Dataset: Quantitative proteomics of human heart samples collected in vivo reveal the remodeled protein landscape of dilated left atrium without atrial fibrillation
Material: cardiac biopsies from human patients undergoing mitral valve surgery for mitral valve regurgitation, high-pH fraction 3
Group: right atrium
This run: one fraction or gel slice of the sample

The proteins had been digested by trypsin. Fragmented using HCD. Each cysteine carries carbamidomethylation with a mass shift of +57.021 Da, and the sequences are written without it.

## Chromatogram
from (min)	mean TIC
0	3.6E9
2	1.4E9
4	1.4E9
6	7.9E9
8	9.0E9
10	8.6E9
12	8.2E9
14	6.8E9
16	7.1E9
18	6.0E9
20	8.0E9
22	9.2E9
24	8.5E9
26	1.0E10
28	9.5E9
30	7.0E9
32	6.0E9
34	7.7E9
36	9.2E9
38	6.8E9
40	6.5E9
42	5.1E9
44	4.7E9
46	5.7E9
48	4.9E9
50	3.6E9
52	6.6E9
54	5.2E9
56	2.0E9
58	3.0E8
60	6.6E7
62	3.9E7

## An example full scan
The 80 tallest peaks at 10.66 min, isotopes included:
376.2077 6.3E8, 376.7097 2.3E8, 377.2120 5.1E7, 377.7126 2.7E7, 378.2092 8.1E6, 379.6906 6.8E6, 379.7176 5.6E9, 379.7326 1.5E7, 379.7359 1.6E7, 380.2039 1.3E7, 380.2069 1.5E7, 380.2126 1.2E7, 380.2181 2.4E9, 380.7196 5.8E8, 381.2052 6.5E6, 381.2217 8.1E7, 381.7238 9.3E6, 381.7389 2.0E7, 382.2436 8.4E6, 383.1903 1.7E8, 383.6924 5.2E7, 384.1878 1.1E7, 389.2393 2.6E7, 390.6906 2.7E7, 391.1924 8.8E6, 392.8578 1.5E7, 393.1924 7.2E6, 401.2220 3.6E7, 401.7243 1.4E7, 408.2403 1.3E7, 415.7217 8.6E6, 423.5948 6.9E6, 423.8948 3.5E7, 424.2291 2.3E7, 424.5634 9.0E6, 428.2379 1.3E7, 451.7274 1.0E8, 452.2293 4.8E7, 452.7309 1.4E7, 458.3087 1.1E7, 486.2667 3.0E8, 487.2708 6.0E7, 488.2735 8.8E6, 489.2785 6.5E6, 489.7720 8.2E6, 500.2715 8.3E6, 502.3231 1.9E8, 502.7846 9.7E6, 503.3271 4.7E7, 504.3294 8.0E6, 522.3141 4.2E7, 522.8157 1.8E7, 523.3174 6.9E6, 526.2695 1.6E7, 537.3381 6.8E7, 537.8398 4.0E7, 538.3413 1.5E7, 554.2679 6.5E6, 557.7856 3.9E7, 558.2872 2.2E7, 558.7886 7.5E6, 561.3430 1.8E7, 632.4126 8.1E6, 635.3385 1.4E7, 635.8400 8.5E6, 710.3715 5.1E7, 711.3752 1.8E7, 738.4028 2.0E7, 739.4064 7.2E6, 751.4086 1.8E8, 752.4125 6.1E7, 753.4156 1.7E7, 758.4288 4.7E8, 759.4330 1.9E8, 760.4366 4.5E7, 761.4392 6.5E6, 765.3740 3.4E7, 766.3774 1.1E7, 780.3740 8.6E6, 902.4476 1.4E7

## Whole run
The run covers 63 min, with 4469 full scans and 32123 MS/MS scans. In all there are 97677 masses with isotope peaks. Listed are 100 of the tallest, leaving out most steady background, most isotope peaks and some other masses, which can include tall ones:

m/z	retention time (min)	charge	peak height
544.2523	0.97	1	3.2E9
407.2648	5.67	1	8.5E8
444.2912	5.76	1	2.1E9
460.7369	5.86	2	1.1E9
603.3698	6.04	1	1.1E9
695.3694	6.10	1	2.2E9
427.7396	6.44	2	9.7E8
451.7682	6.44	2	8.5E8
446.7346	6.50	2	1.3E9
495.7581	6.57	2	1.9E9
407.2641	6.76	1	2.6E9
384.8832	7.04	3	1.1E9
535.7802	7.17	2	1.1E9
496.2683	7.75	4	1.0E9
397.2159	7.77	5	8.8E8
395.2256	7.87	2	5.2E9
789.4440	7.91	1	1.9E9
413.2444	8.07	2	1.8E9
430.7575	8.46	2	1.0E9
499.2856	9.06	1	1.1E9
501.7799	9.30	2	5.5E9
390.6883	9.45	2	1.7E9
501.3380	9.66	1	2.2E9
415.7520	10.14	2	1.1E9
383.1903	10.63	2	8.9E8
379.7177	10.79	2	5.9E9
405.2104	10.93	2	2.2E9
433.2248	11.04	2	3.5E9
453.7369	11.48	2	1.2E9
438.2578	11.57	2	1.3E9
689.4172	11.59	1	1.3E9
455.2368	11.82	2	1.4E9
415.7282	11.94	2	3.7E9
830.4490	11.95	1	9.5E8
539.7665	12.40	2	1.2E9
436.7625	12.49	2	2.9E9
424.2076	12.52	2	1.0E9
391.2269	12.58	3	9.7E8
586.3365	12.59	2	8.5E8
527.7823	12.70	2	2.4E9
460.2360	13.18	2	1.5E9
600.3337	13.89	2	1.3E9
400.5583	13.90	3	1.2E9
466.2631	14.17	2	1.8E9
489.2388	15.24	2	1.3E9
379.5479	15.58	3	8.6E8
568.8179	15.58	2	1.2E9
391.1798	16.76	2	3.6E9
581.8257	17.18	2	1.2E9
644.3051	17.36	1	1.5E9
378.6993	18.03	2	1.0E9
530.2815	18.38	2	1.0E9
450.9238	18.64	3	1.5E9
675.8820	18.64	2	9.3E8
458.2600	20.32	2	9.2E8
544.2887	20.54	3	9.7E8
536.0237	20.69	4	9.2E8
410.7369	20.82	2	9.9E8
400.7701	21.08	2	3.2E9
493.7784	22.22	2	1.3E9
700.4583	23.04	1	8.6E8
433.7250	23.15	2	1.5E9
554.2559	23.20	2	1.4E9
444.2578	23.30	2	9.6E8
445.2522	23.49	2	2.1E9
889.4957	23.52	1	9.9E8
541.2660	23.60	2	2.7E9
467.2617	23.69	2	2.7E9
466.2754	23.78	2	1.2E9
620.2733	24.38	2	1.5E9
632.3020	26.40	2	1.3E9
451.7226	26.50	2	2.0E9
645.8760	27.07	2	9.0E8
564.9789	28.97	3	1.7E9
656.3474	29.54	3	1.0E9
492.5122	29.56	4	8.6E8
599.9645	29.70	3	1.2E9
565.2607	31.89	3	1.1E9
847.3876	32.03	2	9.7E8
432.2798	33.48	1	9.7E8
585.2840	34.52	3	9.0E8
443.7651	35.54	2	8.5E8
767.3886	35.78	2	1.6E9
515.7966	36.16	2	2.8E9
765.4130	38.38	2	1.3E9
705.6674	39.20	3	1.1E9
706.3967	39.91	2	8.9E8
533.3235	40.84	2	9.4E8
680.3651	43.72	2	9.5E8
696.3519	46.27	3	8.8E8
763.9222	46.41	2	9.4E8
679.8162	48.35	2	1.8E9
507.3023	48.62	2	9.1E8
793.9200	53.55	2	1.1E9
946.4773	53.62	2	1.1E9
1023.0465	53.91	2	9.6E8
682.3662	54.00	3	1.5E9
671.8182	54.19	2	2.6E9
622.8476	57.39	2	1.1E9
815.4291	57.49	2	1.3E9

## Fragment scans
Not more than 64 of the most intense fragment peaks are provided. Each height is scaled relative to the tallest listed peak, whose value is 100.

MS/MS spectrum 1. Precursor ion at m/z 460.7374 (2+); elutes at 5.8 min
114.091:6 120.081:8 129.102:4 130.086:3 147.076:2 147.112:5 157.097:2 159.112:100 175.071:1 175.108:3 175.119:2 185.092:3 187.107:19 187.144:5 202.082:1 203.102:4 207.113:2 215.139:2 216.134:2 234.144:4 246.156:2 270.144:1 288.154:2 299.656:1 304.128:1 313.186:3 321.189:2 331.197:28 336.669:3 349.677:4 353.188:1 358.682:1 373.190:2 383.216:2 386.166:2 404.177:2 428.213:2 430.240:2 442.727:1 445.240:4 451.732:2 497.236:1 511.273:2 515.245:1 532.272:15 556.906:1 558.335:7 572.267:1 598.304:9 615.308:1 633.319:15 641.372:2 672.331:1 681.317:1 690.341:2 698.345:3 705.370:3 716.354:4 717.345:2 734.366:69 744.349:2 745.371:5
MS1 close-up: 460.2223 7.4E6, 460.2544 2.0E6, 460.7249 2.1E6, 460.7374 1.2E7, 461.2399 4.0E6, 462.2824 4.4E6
Best candidate: SVTTSNPSK
Confidence: 99%
Matched peaks:
| m/z | ion |
|---|---|
| 147.112 | y1 |
| 234.144 | y2 |
| 331.197 | y3 |
| 445.240 | y4 |
| 532.272 | y5 |
| 633.319 | y6 |
| 734.366 | y7 |
| 187.107 | b2 |
| 288.154 | b3 |
| 129.102 | y1-H2O |
| 130.086 | y1-NH3 |
| 216.134 | y2-H2O |
| 313.186 | y3-H2O |
| 428.213 | y4-NH3 |
| 515.245 | y5-NH3 |
| 615.308 | y6-H2O |
| 716.354 | y7-H2O |
| 717.345 | y7-NH3 |
| 358.682 | y7-H2O 2+ |
| 270.144 | b3-H2O |
| 572.267 | b6-H2O |
| 159.112 | a2 |
| 451.732 | precursor-H2O 2+ |
| 157.097 | internal PS-CO |
| 175.108 | internal TT-CO |
| 185.092 | internal PS |
| 202.082 | internal SN |
| 203.102 | internal TT |
| 386.166 | internal SNPS |
| 404.177 | internal TTSN |
Likely also present: SSFSQHAR/2 at m/z 460.22, with b2 175.071, y1 175.119, y2 246.156, y3 383.216, y4 511.273, y5 598.304, y6 745.371

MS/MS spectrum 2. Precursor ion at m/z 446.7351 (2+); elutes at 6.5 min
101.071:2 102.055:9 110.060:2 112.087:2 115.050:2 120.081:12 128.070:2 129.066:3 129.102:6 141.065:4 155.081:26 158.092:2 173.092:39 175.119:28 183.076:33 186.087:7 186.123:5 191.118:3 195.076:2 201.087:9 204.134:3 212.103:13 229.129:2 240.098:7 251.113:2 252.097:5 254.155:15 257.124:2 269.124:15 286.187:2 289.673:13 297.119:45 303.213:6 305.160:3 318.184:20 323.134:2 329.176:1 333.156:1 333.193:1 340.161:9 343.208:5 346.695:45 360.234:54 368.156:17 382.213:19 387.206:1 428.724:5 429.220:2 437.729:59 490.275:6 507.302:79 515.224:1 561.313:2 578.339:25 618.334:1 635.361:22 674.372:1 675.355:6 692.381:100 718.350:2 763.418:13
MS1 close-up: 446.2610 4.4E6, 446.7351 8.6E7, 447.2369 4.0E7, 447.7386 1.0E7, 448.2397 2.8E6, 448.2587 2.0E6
Best candidate: EAGGAFGKR
Confidence: 99%
Matched peaks:
| m/z | ion |
|---|---|
| 175.119 | y1 |
| 303.213 | y2 |
| 360.234 | y3 |
| 507.302 | y4 |
| 254.155 | y4 2+ |
| 578.339 | y5 |
| 289.673 | y5 2+ |
| 635.361 | y6 |
| 318.184 | y6 2+ |
| 692.381 | y7 |
| 346.695 | y7 2+ |
| 763.418 | y8 |
| 382.213 | y8 2+ |
| 201.087 | b2 |
| 718.350 | b8 |
| 158.092 | y1-NH3 |
| 286.187 | y2-NH3 |
| 343.208 | y3-NH3 |
| 490.275 | y4-NH3 |
| 561.313 | y5-NH3 |
| 618.334 | y6-NH3 |
| 675.355 | y7-NH3 |
| 183.076 | b2-H2O |
| 240.098 | b3-H2O |
| 297.119 | b4-H2O |
| 368.156 | b5-H2O |
| 515.224 | b6-H2O |
| 102.055 | a1 |
| 173.092 | a2 |
| 437.729 | precursor-H2O 2+ |
| 101.071 | internal AG-CO |
| 115.050 | internal GG |
| 129.066 | internal AG |
| 186.087 | internal AGG |
| 186.123 | internal GK |
| 257.124 | internal AGGA |
| 333.156 | internal GGAF |
| 333.193 | internal FGK |
| 112.087 | imm. R-NH3 |
| 120.081 | imm. F |

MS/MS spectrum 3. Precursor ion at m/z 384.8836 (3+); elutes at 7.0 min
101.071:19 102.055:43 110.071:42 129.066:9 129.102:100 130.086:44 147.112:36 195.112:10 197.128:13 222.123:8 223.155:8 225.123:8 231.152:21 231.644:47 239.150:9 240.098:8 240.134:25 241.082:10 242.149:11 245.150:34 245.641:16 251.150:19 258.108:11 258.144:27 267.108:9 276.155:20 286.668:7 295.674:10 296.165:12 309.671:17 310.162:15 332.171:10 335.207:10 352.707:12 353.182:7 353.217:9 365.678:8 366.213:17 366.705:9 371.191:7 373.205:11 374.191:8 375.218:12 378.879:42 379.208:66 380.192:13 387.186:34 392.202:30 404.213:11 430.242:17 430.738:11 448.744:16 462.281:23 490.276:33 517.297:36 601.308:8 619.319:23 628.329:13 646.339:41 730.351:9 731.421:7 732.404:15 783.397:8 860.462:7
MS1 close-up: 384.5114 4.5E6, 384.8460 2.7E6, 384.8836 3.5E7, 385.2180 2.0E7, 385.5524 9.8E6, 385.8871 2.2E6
Best candidate: QKLHELQEK
Confidence: 99%
Matched peaks:
| m/z | ion |
|---|---|
| 147.112 | y1 |
| 276.155 | y2 |
| 404.213 | y3 |
| 517.297 | y4 |
| 646.339 | y5 |
| 783.397 | y6 |
| 392.202 | y6 2+ |
| 448.744 | y7 2+ |
| 375.218 | b6 2+ |
| 129.102 | y1-H2O |
| 130.086 | y1-NH3 |
| 258.144 | y2-H2O |
| 387.186 | y3-NH3 |
| 628.329 | y5-H2O |
| 239.150 | b2-H2O |
| 240.134 | b2-NH3 |
| 353.217 | b3-NH3 |
| 490.276 | b4-NH3 |
| 245.150 | b4-H2O 2+ |
| 245.641 | b4-NH3 2+ |
| 619.319 | b5-NH3 |
| 309.671 | b5-H2O 2+ |
| 310.162 | b5-NH3 2+ |
| 731.421 | b6-H2O |
| 732.404 | b6-NH3 |
| 366.213 | b6-H2O 2+ |
| 366.705 | b6-NH3 2+ |
| 860.462 | b7-NH3 |
| 430.242 | b7-H2O 2+ |
| 430.738 | b7-NH3 2+ |
| 101.071 | a1 |
| 378.879 | precursor-H2O 3+ |
| 379.208 | precursor-NH3 3+ |
| 223.155 | internal LH-CO |
| 240.098 | internal QE-H2O |
| 242.149 | internal LQ |
| 251.150 | internal LH |
| 258.108 | internal QE |
| 267.108 | internal HE |
| 353.182 | internal ELQ-H2O |
| 371.191 | internal ELQ |
| 380.192 | internal LHE |
| 102.055 | imm. E |
| 110.071 | imm. H |

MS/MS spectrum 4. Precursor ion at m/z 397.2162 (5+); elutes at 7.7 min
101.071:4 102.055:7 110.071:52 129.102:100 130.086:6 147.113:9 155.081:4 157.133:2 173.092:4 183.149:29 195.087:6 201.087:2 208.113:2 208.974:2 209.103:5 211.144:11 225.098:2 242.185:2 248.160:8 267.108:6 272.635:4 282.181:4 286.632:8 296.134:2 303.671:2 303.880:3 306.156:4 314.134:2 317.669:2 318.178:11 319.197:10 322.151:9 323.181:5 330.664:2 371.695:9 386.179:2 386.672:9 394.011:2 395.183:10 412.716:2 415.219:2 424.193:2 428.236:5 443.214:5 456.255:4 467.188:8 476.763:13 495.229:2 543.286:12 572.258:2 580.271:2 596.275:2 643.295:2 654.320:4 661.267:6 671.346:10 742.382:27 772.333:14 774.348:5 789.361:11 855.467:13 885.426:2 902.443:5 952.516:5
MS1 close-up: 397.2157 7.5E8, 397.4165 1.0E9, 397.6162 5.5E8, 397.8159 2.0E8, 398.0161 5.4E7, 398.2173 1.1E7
Best candidate: KGHHEAEIKPLAQSHATK
Confidence: 70%
Alternatives: KGHHEAELKPLAQSHATK, 25%
Leucine and isoleucine cannot be told apart here.
Matched peaks (top candidate):
| m/z | ion |
|---|---|
| 147.113 | y1 |
| 248.160 | y2 |
| 319.197 | y3 |
| 456.255 | y4 |
| 543.286 | y5 |
| 671.346 | y6 |
| 742.382 | y7 |
| 371.695 | y7 2+ |
| 855.467 | y8 |
| 428.236 | y8 2+ |
| 952.516 | y9 |
| 476.763 | y9 2+ |
| 318.178 | y9 3+ |
| 323.181 | b3 |
| 330.664 | b6 2+ |
| 789.361 | b7 |
| 395.183 | b7 2+ |
| 902.443 | b8 |
| 129.102 | y1-H2O |
| 130.086 | y1-NH3 |
| 654.320 | y6-NH3 |
| 306.156 | b3-NH3 |
| 443.214 | b4-NH3 |
| 572.258 | b5-NH3 |
| 286.632 | b5-NH3 2+ |
| 643.295 | b6-NH3 |
| 322.151 | b6-NH3 2+ |
| 772.333 | b7-NH3 |
| 386.179 | b7-H2O 2+ |
| 386.672 | b7-NH3 2+ |
| 885.426 | b8-NH3 |
| 155.081 | internal AT-H2O |
| 173.092 | internal AT |
| 183.149 | internal PL-CO |
| 195.087 | internal GH |
| 201.087 | internal EA |
| 209.103 | internal HA |
| 211.144 | internal PL |
| 225.098 | internal SH |
| 242.185 | internal IK |
| 267.108 | internal HE |
| 282.181 | internal PLA |
| 296.134 | internal SHA |
| 424.193 | internal AQSH |
| 467.188 | internal HEAE |
| 101.071 | imm. Q |
| 102.055 | imm. E |
| 110.071 | imm. H |

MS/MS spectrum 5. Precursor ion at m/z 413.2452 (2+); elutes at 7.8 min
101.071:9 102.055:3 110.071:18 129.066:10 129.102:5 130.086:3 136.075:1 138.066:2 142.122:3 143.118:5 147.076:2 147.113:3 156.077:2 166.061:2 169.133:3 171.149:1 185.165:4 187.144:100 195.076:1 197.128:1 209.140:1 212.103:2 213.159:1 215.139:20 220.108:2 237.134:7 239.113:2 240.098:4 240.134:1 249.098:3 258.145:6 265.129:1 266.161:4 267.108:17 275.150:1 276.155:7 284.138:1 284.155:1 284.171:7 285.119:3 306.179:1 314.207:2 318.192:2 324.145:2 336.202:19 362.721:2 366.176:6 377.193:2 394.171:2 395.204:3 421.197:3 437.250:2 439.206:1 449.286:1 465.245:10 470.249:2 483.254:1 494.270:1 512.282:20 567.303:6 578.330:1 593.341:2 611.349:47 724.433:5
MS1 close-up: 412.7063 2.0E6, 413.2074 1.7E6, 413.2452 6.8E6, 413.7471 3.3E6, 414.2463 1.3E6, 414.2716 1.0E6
Best candidate: TLVVHEK
Confidence: 99%
Matched peaks:
| m/z | ion |
|---|---|
| 147.113 | y1 |
| 276.155 | y2 |
| 512.282 | y4 |
| 611.349 | y5 |
| 306.179 | y5 2+ |
| 724.433 | y6 |
| 362.721 | y6 2+ |
| 215.139 | b2 |
| 314.207 | b3 |
| 129.102 | y1-H2O |
| 130.086 | y1-NH3 |
| 258.145 | y2-H2O |
| 395.204 | y3-H2O |
| 494.270 | y4-H2O |
| 593.341 | y5-H2O |
| 197.128 | b2-H2O |
| 187.144 | a2 |
| 185.165 | internal LV-CO |
| 209.140 | internal VH-CO |
| 213.159 | internal LV |
| 237.134 | internal VH |
| 239.113 | internal HE-CO |
| 249.098 | internal HE-H2O |
| 267.108 | internal HE |
| 336.202 | internal VVH |
| 366.176 | internal VHE |
| 449.286 | internal LVVH |
| 465.245 | internal VVHE |
| 102.055 | imm. E |
| 110.071 | imm. H |

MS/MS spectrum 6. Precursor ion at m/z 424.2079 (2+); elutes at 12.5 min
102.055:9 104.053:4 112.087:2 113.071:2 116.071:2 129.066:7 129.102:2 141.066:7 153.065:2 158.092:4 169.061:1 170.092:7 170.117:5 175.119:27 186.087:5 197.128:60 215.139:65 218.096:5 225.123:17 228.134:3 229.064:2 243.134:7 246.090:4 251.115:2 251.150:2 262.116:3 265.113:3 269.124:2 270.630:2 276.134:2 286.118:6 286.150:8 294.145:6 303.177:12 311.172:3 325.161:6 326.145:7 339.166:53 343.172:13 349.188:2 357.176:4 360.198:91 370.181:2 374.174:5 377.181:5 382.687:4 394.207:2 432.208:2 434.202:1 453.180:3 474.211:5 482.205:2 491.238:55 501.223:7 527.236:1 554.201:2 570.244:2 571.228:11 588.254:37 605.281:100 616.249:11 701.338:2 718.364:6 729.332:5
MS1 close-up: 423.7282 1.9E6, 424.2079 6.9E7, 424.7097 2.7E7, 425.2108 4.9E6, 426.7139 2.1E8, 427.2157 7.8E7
Best candidate: ELNMGQR
Confidence: 99%
Matched peaks:
| m/z | ion |
|---|---|
| 175.119 | y1 |
| 303.177 | y2 |
| 360.198 | y3 |
| 491.238 | y4 |
| 605.281 | y5 |
| 718.364 | y6 |
| 243.134 | b2 |
| 357.176 | b3 |
| 158.092 | y1-NH3 |
| 286.150 | y2-NH3 |
| 343.172 | y3-NH3 |
| 474.211 | y4-NH3 |
| 588.254 | y5-NH3 |
| 701.338 | y6-NH3 |
| 225.123 | b2-H2O |
| 339.166 | b3-H2O |
| 102.055 | a1 |
| 215.139 | a2 |
| 186.087 | internal GQ |
| 218.096 | internal NM-CO |
| 228.134 | internal LN |
| 246.090 | internal NM |
| 104.053 | imm. M |
| 112.087 | imm. R-NH3 |

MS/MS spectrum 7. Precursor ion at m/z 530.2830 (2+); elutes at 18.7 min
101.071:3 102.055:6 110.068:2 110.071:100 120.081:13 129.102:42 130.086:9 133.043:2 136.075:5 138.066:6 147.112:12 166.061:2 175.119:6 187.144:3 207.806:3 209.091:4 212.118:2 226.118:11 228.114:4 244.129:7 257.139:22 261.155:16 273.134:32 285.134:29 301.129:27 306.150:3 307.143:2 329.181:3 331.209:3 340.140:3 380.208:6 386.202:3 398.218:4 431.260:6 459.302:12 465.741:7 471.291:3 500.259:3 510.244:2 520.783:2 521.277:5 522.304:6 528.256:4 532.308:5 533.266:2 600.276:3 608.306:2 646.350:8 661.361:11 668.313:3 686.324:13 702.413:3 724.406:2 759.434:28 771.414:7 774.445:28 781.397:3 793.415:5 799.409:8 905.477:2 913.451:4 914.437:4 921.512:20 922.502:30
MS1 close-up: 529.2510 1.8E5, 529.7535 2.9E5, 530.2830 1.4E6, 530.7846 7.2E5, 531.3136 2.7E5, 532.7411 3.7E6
Best candidate: HYGGLTGLNK
Confidence: 99%
Matched peaks:
| m/z | ion |
|---|---|
| 147.112 | y1 |
| 261.155 | y2 |
| 431.260 | y4 |
| 532.308 | y5 |
| 702.413 | y7 |
| 759.434 | y8 |
| 922.502 | y9 |
| 301.129 | b2 |
| 528.256 | b5 |
| 686.324 | b7 |
| 799.409 | b8 |
| 913.451 | b9 |
| 129.102 | y1-H2O |
| 130.086 | y1-NH3 |
| 244.129 | y2-NH3 |
| 905.477 | y9-NH3 |
| 340.140 | b3-H2O |
| 510.244 | b5-H2O |
| 306.150 | b6-H2O 2+ |
| 668.313 | b7-H2O |
| 781.397 | b8-H2O |
| 273.134 | a2 |
| 500.259 | a5 |
| 771.414 | a8 |
| 521.277 | precursor-H2O 2+ |
| 329.181 | internal GGLT |
| 386.202 | internal TGLN |
| 110.071 | imm. H |
| 136.075 | imm. Y |

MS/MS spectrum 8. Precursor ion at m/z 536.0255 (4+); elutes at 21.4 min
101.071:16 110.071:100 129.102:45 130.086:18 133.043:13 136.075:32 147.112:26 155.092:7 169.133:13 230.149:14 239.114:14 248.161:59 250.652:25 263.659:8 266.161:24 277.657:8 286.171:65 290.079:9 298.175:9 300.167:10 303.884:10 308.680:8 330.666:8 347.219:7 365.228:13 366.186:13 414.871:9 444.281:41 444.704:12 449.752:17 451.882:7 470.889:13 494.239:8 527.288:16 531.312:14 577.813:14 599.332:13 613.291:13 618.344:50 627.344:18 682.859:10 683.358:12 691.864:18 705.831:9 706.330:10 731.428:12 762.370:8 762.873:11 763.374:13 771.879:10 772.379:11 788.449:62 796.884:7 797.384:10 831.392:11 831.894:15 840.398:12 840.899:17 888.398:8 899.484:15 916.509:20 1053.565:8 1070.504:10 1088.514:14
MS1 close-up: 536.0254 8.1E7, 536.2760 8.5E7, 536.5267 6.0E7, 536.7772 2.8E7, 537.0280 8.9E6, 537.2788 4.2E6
Best candidate: HKVYACEVTHQGLSSPVTK
Confidence: 99%
Matched peaks:
| m/z | ion |
|---|---|
| 147.112 | y1 |
| 248.161 | y2 |
| 444.281 | y4 |
| 531.312 | y5 |
| 618.344 | y6 |
| 731.428 | y7 |
| 788.449 | y8 |
| 916.509 | y9 |
| 1053.565 | y10 |
| 527.288 | y10 2+ |
| 577.813 | y11 2+ |
| 627.344 | y12 2+ |
| 691.864 | y13 2+ |
| 771.879 | y14 2+ |
| 266.161 | b2 |
| 365.228 | b3 |
| 599.332 | b5 |
| 300.167 | b5 2+ |
| 888.398 | b7 |
| 444.704 | b7 2+ |
| 494.239 | b8 2+ |
| 1088.514 | b9 |
| 613.291 | b10 2+ |
| 451.882 | b11 3+ |
| 705.831 | b12 2+ |
| 470.889 | b12 3+ |
| 762.370 | b13 2+ |
| 129.102 | y1-H2O |
| 130.086 | y1-NH3 |
| 230.149 | y2-H2O |
| 899.484 | y9-NH3 |
| 449.752 | y9-H2O 2+ |
| 682.859 | y13-H2O 2+ |
| 683.358 | y13-NH3 2+ |
| 762.873 | y14-H2O 2+ |
| 763.374 | y14-NH3 2+ |
| 347.219 | b3-H2O |
| 1070.504 | b9-H2O |
| 796.884 | b14-H2O 2+ |
| 840.398 | b15-H2O 2+ |
| 840.899 | b15-NH3 2+ |
| 239.114 | internal TH |
| 290.079 | internal CE |
| 298.175 | internal PVT |
| 101.071 | imm. Q |
| 110.071 | imm. H |
| 133.043 | imm. C(cam) |
| 136.075 | imm. Y |
| 706.330 | b12 2+ isotope |
| 772.379 | y14 2+ isotope |
| 797.384 | b14-H2O 2+ isotope |

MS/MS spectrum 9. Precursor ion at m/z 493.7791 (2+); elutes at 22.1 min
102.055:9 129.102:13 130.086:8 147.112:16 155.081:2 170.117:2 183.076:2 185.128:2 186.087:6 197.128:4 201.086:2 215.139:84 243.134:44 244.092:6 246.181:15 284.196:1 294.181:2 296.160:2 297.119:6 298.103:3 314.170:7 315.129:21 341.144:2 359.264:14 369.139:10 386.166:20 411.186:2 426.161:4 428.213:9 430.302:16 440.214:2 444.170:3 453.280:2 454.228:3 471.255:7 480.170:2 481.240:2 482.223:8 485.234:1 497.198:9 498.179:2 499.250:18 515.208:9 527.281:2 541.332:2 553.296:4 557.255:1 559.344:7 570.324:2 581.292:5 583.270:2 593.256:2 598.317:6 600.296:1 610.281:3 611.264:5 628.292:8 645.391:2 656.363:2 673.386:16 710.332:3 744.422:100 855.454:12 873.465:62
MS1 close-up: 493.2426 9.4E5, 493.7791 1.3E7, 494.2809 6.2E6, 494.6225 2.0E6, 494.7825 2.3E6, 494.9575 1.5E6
Best candidate: IEANEALVK
Confidence: 99%
Matched peaks:
| m/z | ion |
|---|---|
| 147.112 | y1 |
| 246.181 | y2 |
| 359.264 | y3 |
| 430.302 | y4 |
| 559.344 | y5 |
| 673.386 | y6 |
| 744.422 | y7 |
| 873.465 | y8 |
| 243.134 | b2 |
| 314.170 | b3 |
| 428.213 | b4 |
| 557.255 | b5 |
| 628.292 | b6 |
| 129.102 | y1-H2O |
| 130.086 | y1-NH3 |
| 541.332 | y5-H2O |
| 656.363 | y6-NH3 |
| 855.454 | y8-H2O |
| 296.160 | b3-H2O |
| 411.186 | b4-NH3 |
| 610.281 | b6-H2O |
| 611.264 | b6-NH3 |
| 215.139 | a2 |
| 600.296 | a6 |
| 183.076 | internal EA-H2O |
| 185.128 | internal AL |
| 186.087 | internal AN |
| 201.086 | internal EA |
| 244.092 | internal NE |
| 284.196 | internal ALV |
| 297.119 | internal EAN-H2O |
| 315.129 | internal EAN |
| 386.166 | internal ANEA |
| 444.170 | internal EANE |
| 102.055 | imm. E |

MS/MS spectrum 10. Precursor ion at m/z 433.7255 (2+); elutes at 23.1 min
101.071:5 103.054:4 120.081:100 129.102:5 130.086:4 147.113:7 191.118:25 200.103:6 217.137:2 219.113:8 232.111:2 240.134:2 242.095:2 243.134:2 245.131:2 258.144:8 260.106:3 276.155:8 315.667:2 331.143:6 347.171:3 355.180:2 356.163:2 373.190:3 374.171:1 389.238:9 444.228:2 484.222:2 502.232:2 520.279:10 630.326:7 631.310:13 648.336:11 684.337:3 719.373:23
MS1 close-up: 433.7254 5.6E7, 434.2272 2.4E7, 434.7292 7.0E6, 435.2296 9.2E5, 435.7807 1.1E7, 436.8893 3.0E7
Best candidate: FAQMLEK
Confidence: 99%
Matched peaks:
| m/z | ion |
|---|---|
| 147.113 | y1 |
| 276.155 | y2 |
| 389.238 | y3 |
| 520.279 | y4 |
| 648.336 | y5 |
| 719.373 | y6 |
| 219.113 | b2 |
| 347.171 | b3 |
| 129.102 | y1-H2O |
| 130.086 | y1-NH3 |
| 258.144 | y2-H2O |
| 630.326 | y5-H2O |
| 631.310 | y5-NH3 |
| 315.667 | y5-H2O 2+ |
| 191.118 | a2 |
| 200.103 | internal AQ |
| 217.137 | internal ML-CO |
| 232.111 | internal QM-CO |
| 243.134 | internal LE |
| 245.131 | internal ML |
| 260.106 | internal QM |
| 331.143 | internal AQM |
| 356.163 | internal MLE-H2O |
| 373.190 | internal QML |
| 374.171 | internal MLE |
| 444.228 | internal AQML |
| 502.232 | internal QMLE |
| 101.071 | imm. Q |
| 120.081 | imm. F |

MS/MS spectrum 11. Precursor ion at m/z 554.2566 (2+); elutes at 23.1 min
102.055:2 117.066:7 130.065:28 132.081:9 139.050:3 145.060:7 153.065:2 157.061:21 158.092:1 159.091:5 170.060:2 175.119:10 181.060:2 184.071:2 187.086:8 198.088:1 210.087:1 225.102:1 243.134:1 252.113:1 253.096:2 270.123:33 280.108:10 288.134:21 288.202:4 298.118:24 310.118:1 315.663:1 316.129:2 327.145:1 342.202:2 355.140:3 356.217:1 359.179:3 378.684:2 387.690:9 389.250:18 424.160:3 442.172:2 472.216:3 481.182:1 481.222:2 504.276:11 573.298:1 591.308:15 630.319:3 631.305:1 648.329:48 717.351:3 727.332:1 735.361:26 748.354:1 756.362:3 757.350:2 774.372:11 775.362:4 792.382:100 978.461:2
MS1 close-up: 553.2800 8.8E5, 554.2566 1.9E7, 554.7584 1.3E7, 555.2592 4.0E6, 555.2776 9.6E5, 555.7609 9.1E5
Best candidate: EWGSGSDTLR
Confidence: 99%
Matched peaks:
| m/z | ion |
|---|---|
| 175.119 | y1 |
| 288.202 | y2 |
| 389.250 | y3 |
| 504.276 | y4 |
| 591.308 | y5 |
| 648.329 | y6 |
| 735.361 | y7 |
| 792.382 | y8 |
| 978.461 | y9 |
| 316.129 | b2 |
| 158.092 | y1-NH3 |
| 573.298 | y5-H2O |
| 630.319 | y6-H2O |
| 631.305 | y6-NH3 |
| 315.663 | y6-H2O 2+ |
| 717.351 | y7-H2O |
| 359.179 | y7-H2O 2+ |
| 774.372 | y8-H2O |
| 775.362 | y8-NH3 |
| 387.690 | y8-H2O 2+ |
| 481.222 | y9-NH3 2+ |
| 298.118 | b2-H2O |
| 355.140 | b3-H2O |
| 442.172 | b4-H2O |
| 102.055 | a1 |
| 288.134 | a2 |
| 117.066 | internal GS-CO |
| 145.060 | internal GS |
| 159.091 | imm. W |

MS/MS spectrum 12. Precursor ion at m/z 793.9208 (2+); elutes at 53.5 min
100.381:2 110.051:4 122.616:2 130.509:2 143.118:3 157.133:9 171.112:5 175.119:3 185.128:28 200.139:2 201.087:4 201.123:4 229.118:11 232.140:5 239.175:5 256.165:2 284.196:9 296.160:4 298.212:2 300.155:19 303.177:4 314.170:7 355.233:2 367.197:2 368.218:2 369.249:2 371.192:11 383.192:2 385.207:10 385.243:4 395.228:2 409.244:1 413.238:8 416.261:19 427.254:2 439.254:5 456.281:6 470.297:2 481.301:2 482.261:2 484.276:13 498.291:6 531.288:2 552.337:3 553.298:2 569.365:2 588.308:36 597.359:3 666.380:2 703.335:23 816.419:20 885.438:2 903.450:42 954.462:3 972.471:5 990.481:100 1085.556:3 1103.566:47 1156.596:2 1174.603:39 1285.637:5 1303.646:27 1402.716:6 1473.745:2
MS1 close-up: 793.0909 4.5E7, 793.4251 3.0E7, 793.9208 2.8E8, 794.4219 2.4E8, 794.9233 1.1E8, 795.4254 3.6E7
Best candidate: LAVEALSSLDGDLAGR
Confidence: 99%
Matched peaks:
| m/z | ion |
|---|---|
| 175.119 | y1 |
| 232.140 | y2 |
| 303.177 | y3 |
| 416.261 | y4 |
| 531.288 | y5 |
| 588.308 | y6 |
| 703.335 | y7 |
| 816.419 | y8 |
| 903.450 | y9 |
| 990.481 | y10 |
| 1103.566 | y11 |
| 1174.603 | y12 |
| 1303.646 | y13 |
| 1402.716 | y14 |
| 1473.745 | y15 |
| 185.128 | b2 |
| 284.196 | b3 |
| 413.238 | b4 |
| 484.276 | b5 |
| 597.359 | b6 |
| 885.438 | y9-H2O |
| 972.471 | y10-H2O |
| 1085.556 | y11-H2O |
| 1156.596 | y12-H2O |
| 1285.637 | y13-H2O |
| 395.228 | b4-H2O |
| 666.380 | b7-H2O |
| 157.133 | a2 |
| 385.243 | a4 |
| 456.281 | a5 |
| 569.365 | a6 |
| 143.118 | internal AV-CO |
| 171.112 | internal AV |
| 201.087 | internal EA |
| 201.123 | internal LS |
| 229.118 | internal VE |
| 296.160 | internal EAL-H2O |
| 300.155 | internal AVE |
| 314.170 | internal EAL |
| 371.192 | internal AVEA |

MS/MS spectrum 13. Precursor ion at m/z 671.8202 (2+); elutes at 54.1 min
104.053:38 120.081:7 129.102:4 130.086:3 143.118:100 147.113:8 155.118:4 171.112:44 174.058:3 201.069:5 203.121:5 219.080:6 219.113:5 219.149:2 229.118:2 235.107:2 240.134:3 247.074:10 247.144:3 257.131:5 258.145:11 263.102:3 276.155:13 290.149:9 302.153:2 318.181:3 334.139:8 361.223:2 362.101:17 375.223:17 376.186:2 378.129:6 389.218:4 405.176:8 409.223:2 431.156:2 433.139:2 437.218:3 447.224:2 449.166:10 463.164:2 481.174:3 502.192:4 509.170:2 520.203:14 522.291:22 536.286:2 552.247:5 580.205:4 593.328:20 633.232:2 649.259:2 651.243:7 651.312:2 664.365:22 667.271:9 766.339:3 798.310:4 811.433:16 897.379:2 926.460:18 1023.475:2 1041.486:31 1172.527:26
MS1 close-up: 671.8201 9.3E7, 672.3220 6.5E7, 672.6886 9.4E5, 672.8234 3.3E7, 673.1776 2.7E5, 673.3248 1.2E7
Best candidate: AVMDDFAAFVEK
Confidence: 99%
Matched peaks:
| m/z | ion |
|---|---|
| 147.113 | y1 |
| 276.155 | y2 |
| 375.223 | y3 |
| 522.291 | y4 |
| 593.328 | y5 |
| 664.365 | y6 |
| 811.433 | y7 |
| 926.460 | y8 |
| 1041.486 | y9 |
| 1172.527 | y10 |
| 171.112 | b2 |
| 302.153 | b3 |
| 129.102 | y1-H2O |
| 130.086 | y1-NH3 |
| 258.145 | y2-H2O |
| 1023.475 | y9-H2O |
| 143.118 | a2 |
| 219.080 | internal MD-CO |
| 219.113 | internal FA |
| 219.149 | internal FV-CO |
| 229.118 | internal VE |
| 235.107 | internal DF-CO |
| 247.074 | internal MD |
| 247.144 | internal FV |
| 263.102 | internal DF |
| 290.149 | internal FAA |
| 318.181 | internal AFV |
| 334.139 | internal DFA |
| 362.101 | internal MDD |
| 376.186 | internal FVE |
| 378.129 | internal DDF |
| 389.218 | internal AAFV |
| 405.176 | internal DFAA |
| 437.218 | internal FAAF |
| 447.224 | internal AFVE |
| 449.166 | internal DDFA |
| 509.170 | internal MDDF |
| 104.053 | imm. M |
| 120.081 | imm. F |

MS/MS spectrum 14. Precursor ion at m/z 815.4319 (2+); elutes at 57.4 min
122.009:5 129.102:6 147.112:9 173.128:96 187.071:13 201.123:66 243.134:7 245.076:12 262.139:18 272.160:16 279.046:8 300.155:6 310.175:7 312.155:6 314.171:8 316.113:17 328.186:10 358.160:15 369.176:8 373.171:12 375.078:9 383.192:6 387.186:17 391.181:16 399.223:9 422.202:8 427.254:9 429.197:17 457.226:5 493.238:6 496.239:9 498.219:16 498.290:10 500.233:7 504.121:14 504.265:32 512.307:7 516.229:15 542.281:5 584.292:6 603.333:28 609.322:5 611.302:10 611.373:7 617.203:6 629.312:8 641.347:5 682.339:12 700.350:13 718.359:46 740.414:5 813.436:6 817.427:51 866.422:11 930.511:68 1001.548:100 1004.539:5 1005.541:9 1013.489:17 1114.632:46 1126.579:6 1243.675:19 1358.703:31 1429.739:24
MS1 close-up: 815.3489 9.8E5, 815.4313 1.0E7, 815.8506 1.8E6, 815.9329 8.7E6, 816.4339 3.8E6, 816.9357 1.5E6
Best candidate: SLADELALVDVLEDK
Confidence: 99%
Matched peaks:
| m/z | ion |
|---|---|
| 147.112 | y1 |
| 262.139 | y2 |
| 391.181 | y3 |
| 504.265 | y4 |
| 603.333 | y5 |
| 718.359 | y6 |
| 817.427 | y7 |
| 930.511 | y8 |
| 1001.548 | y9 |
| 1114.632 | y10 |
| 1243.675 | y11 |
| 1358.703 | y12 |
| 1429.739 | y13 |
| 201.123 | b2 |
| 272.160 | b3 |
| 387.186 | b4 |
| 516.229 | b5 |
| 629.312 | b6 |
| 700.350 | b7 |
| 813.436 | b8 |
| 129.102 | y1-H2O |
| 373.171 | y3-H2O |
| 369.176 | b4-H2O |
| 498.219 | b5-H2O |
| 611.302 | b6-H2O |
| 682.339 | b7-H2O |
| 173.128 | a2 |
| 187.071 | internal AD |
| 243.134 | internal EL |
| 245.076 | internal DE |
| 300.155 | internal LAD |
| 314.171 | internal ELA |
| 316.113 | internal ADE |
| 328.186 | internal LVD |
| 358.160 | internal DEL |
| 399.223 | internal ALVD |
| 427.254 | internal ELAL |
| 429.197 | internal LADE |
| 457.226 | internal DVLE |

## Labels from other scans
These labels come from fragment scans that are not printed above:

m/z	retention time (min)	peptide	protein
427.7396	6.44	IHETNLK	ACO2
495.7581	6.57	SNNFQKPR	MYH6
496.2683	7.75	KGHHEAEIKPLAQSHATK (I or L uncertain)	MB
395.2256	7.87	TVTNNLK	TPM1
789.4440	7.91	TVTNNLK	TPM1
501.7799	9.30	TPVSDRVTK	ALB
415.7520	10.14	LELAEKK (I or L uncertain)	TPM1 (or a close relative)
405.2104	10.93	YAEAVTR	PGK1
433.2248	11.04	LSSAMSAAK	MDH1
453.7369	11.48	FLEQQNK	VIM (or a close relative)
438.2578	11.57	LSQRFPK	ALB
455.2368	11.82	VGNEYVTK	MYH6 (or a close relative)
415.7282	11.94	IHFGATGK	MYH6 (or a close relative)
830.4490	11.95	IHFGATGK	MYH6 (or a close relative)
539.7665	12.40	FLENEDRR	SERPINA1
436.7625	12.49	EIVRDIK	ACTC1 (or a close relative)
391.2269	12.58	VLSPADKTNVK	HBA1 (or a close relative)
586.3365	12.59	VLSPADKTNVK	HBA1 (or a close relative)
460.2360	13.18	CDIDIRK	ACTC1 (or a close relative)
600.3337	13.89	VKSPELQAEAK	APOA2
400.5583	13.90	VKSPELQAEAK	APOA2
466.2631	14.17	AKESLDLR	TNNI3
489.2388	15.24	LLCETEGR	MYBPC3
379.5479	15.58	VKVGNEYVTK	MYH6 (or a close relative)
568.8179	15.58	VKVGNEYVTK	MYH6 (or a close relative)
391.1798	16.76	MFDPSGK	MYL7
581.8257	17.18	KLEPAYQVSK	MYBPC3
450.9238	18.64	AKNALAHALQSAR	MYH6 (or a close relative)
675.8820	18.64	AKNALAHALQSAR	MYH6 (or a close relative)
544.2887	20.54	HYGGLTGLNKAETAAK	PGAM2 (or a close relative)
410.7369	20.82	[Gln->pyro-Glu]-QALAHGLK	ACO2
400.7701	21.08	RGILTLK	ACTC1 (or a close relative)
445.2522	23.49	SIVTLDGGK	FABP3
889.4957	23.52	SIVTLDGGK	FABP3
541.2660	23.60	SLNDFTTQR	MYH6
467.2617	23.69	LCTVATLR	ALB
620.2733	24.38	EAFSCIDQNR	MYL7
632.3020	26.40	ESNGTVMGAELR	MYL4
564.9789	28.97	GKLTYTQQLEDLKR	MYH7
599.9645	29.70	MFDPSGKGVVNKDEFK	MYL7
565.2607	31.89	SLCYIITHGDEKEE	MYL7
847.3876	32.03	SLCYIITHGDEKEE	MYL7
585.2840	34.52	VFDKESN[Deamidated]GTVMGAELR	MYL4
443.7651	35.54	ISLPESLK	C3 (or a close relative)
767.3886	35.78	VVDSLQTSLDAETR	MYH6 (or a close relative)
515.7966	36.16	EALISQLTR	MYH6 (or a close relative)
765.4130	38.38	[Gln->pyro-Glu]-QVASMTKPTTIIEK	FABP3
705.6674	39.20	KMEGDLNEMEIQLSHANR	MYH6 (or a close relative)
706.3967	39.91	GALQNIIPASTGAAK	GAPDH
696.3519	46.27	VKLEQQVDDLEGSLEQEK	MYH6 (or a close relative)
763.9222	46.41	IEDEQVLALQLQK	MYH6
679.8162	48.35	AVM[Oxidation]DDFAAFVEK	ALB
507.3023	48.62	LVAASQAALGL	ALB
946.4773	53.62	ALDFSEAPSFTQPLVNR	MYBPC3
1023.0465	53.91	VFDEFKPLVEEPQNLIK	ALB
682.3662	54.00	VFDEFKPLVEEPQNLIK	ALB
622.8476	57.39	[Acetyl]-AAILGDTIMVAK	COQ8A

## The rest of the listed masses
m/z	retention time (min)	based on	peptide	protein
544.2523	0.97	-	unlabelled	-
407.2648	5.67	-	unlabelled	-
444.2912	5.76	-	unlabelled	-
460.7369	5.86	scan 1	SVTTSNPSK	CSRP3
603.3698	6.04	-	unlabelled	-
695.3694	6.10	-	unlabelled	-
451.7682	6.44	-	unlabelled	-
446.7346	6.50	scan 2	EAGGAFGKR	ATP5IF1
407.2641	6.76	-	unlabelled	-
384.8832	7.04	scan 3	QKLHELQEK	APOA1
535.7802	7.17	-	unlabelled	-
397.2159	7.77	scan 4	KGHHEAEIKPLAQSHATK (I or L uncertain)	MB
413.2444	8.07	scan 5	TLVVHEK	SOD1
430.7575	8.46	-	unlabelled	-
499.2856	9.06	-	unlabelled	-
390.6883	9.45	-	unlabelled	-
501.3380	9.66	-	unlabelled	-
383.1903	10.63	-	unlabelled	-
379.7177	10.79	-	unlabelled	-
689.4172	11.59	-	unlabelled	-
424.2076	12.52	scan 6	ELNMGQR	ACADM
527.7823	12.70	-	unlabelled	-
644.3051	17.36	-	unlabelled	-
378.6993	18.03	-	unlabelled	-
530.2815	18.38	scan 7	HYGGLTGLNK	PGAM2 (or a close relative)
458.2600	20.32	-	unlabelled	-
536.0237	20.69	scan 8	HKVYACEVTHQGLSSPVTK	Immunoglobulin kappa light chain (P0DOX7) (or a close relative)
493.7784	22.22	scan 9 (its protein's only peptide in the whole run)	IEANEALVK	ATP5F1D (rests on one peptide)
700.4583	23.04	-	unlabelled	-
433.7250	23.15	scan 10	FAQMLEK	IDH2
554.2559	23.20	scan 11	EWGSGSDTLR	ATP2A2
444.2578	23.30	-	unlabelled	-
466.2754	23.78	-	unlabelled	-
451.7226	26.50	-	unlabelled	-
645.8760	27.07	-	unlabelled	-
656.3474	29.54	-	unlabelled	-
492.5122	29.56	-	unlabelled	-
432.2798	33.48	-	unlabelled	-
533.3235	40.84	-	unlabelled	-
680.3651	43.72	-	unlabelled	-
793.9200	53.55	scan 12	LAVEALSSLDGDLAGR	CKB
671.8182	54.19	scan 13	AVMDDFAAFVEK	ALB
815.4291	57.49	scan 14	SLADELALVDVLEDK	LDHB

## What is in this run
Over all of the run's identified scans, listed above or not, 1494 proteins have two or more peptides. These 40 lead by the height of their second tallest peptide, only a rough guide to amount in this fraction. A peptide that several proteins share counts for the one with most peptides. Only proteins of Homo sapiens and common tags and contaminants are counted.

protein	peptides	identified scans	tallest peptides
Actin, alpha cardiac muscle 1 (ACTC1, P68032) (or a close relative)	40	121	3.2E9 2.9E9 1.5E9
Myosin-6 (MYH6, P13533)	170	529	3.7E9 2.8E9 2.7E9
Albumin (ALB, P02768)	89	309	5.5E9 2.7E9 2.6E9
Tropomyosin alpha-1 chain (TPM1, P09493)	29	62	5.2E9 1.9E9 1.1E9
Myosin regulatory light chain 2, atrial isoform (MYL7, Q01449)	13	49	3.6E9 1.5E9 1.2E9
Fatty acid-binding protein, heart (FABP3, P05413)	9	26	2.1E9 1.3E9 3.0E8
Myosin-binding protein C, cardiac-type (MYBPC3, Q14896)	36	78	1.3E9 1.2E9 1.1E9
L-lactate dehydrogenase B chain (LDHB, P07195)	12	35	1.3E9 1.2E9 3.8E8
Myoglobin (MB, P02144)	23	59	2.0E9 1.0E9 2.8E8
Aconitate hydratase, mitochondrial (ACO2, Q99798)	18	36	9.9E8 9.7E8 1.7E8
Phosphoglycerate mutase 2 (PGAM2, P15259)	14	33	1.0E9 9.7E8 6.4E8
Myosin light chain 4 (MYL4, P12829)	24	76	1.3E9 9.0E8 4.2E8
Apolipoprotein A-I (APOA1, P02647)	10	28	1.1E9 8.4E8 4.3E8
Malate dehydrogenase, cytoplasmic (MDH1, P40925)	9	36	3.5E9 8.3E8 4.7E8
Glyceraldehyde-3-phosphate dehydrogenase (GAPDH, P04406)	26	80	8.9E8 7.6E8 7.5E8
ATP synthase F(1) complex subunit beta, mitochondrial (ATP5F1B, P06576)	15	53	1.7E9 7.6E8 1.9E8
Myosin-7 (MYH7, P12883)	48	117	1.7E9 7.2E8 6.3E8
Phosphoglycerate kinase 1 (PGK1, P00558)	19	41	2.2E9 6.4E8 3.9E8
Histone H2B type 3-B (H2BC26, Q8N257) (or a close relative)	5	12	6.5E8 6.3E8 3.4E7
Vimentin (VIM, P08670)	21	51	1.2E9 5.7E8 5.3E8
Acyl-CoA-binding protein (DBI, P07108)	5	24	5.9E8 5.2E8 4.3E8
Beta-enolase (ENO3, P13929)	13	29	6.4E8 5.1E8 3.4E8
Troponin I, cardiac muscle (TNNI3, P19429)	12	23	1.8E9 5.1E8 1.3E8
Myomesin-2 (MYOM2, P54296)	19	44	6.3E8 5.0E8 2.3E8
Isocitrate dehydrogenase [NADP], mitochondrial (IDH2, P48735)	9	19	1.5E9 5.0E8 9.9E7
Myosin light chain 3 (MYL3, P08590)	7	16	5.2E8 4.9E8 8.5E7
Heat shock 70 kDa protein 1A (HSPA1A, P0DMV8)	15	29	5.0E8 4.8E8 1.6E8
Hexokinase-1 (HK1, P19367)	16	25	6.5E8 4.8E8 3.2E8
Triosephosphate isomerase (TPI1, P60174)	9	30	6.2E8 4.6E8 1.3E8
Fumarate hydratase, mitochondrial (FH, P07954)	11	36	7.9E8 4.3E8 2.6E8
Alpha-crystallin B chain (CRYAB, P02511)	13	20	6.0E8 4.3E8 1.7E7
Sarcoplasmic/endoplasmic reticulum calcium ATPase 2 (ATP2A2, P16615)	24	67	1.4E9 4.2E8 2.1E8
Cysteine and glycine-rich protein 3 (CSRP3, P50461)	12	21	1.1E9 4.2E8 1.2E8
Peroxiredoxin-6 (PRDX6, P30041)	7	10	6.3E8 4.2E8 2.9E8
Myomesin-1 (MYOM1, P52179)	27	52	8.3E8 3.7E8 3.2E8
Hydroxyacyl-coenzyme A dehydrogenase, mitochondrial (HADH, Q16836)	9	19	4.3E8 3.7E8 2.2E8
Annexin A5 (ANXA5, P08758)	5	8	7.7E8 3.7E8 1.4E7
Serotransferrin (TF, P02787)	23	43	7.3E8 3.6E8 3.6E8
Apoptosis-inducing factor 1, mitochondrial (AIFM1, O95831)	6	10	4.0E8 3.5E8 1.6E7
Complement C3 (C3, P01024)	28	54	8.5E8 3.3E8 3.0E8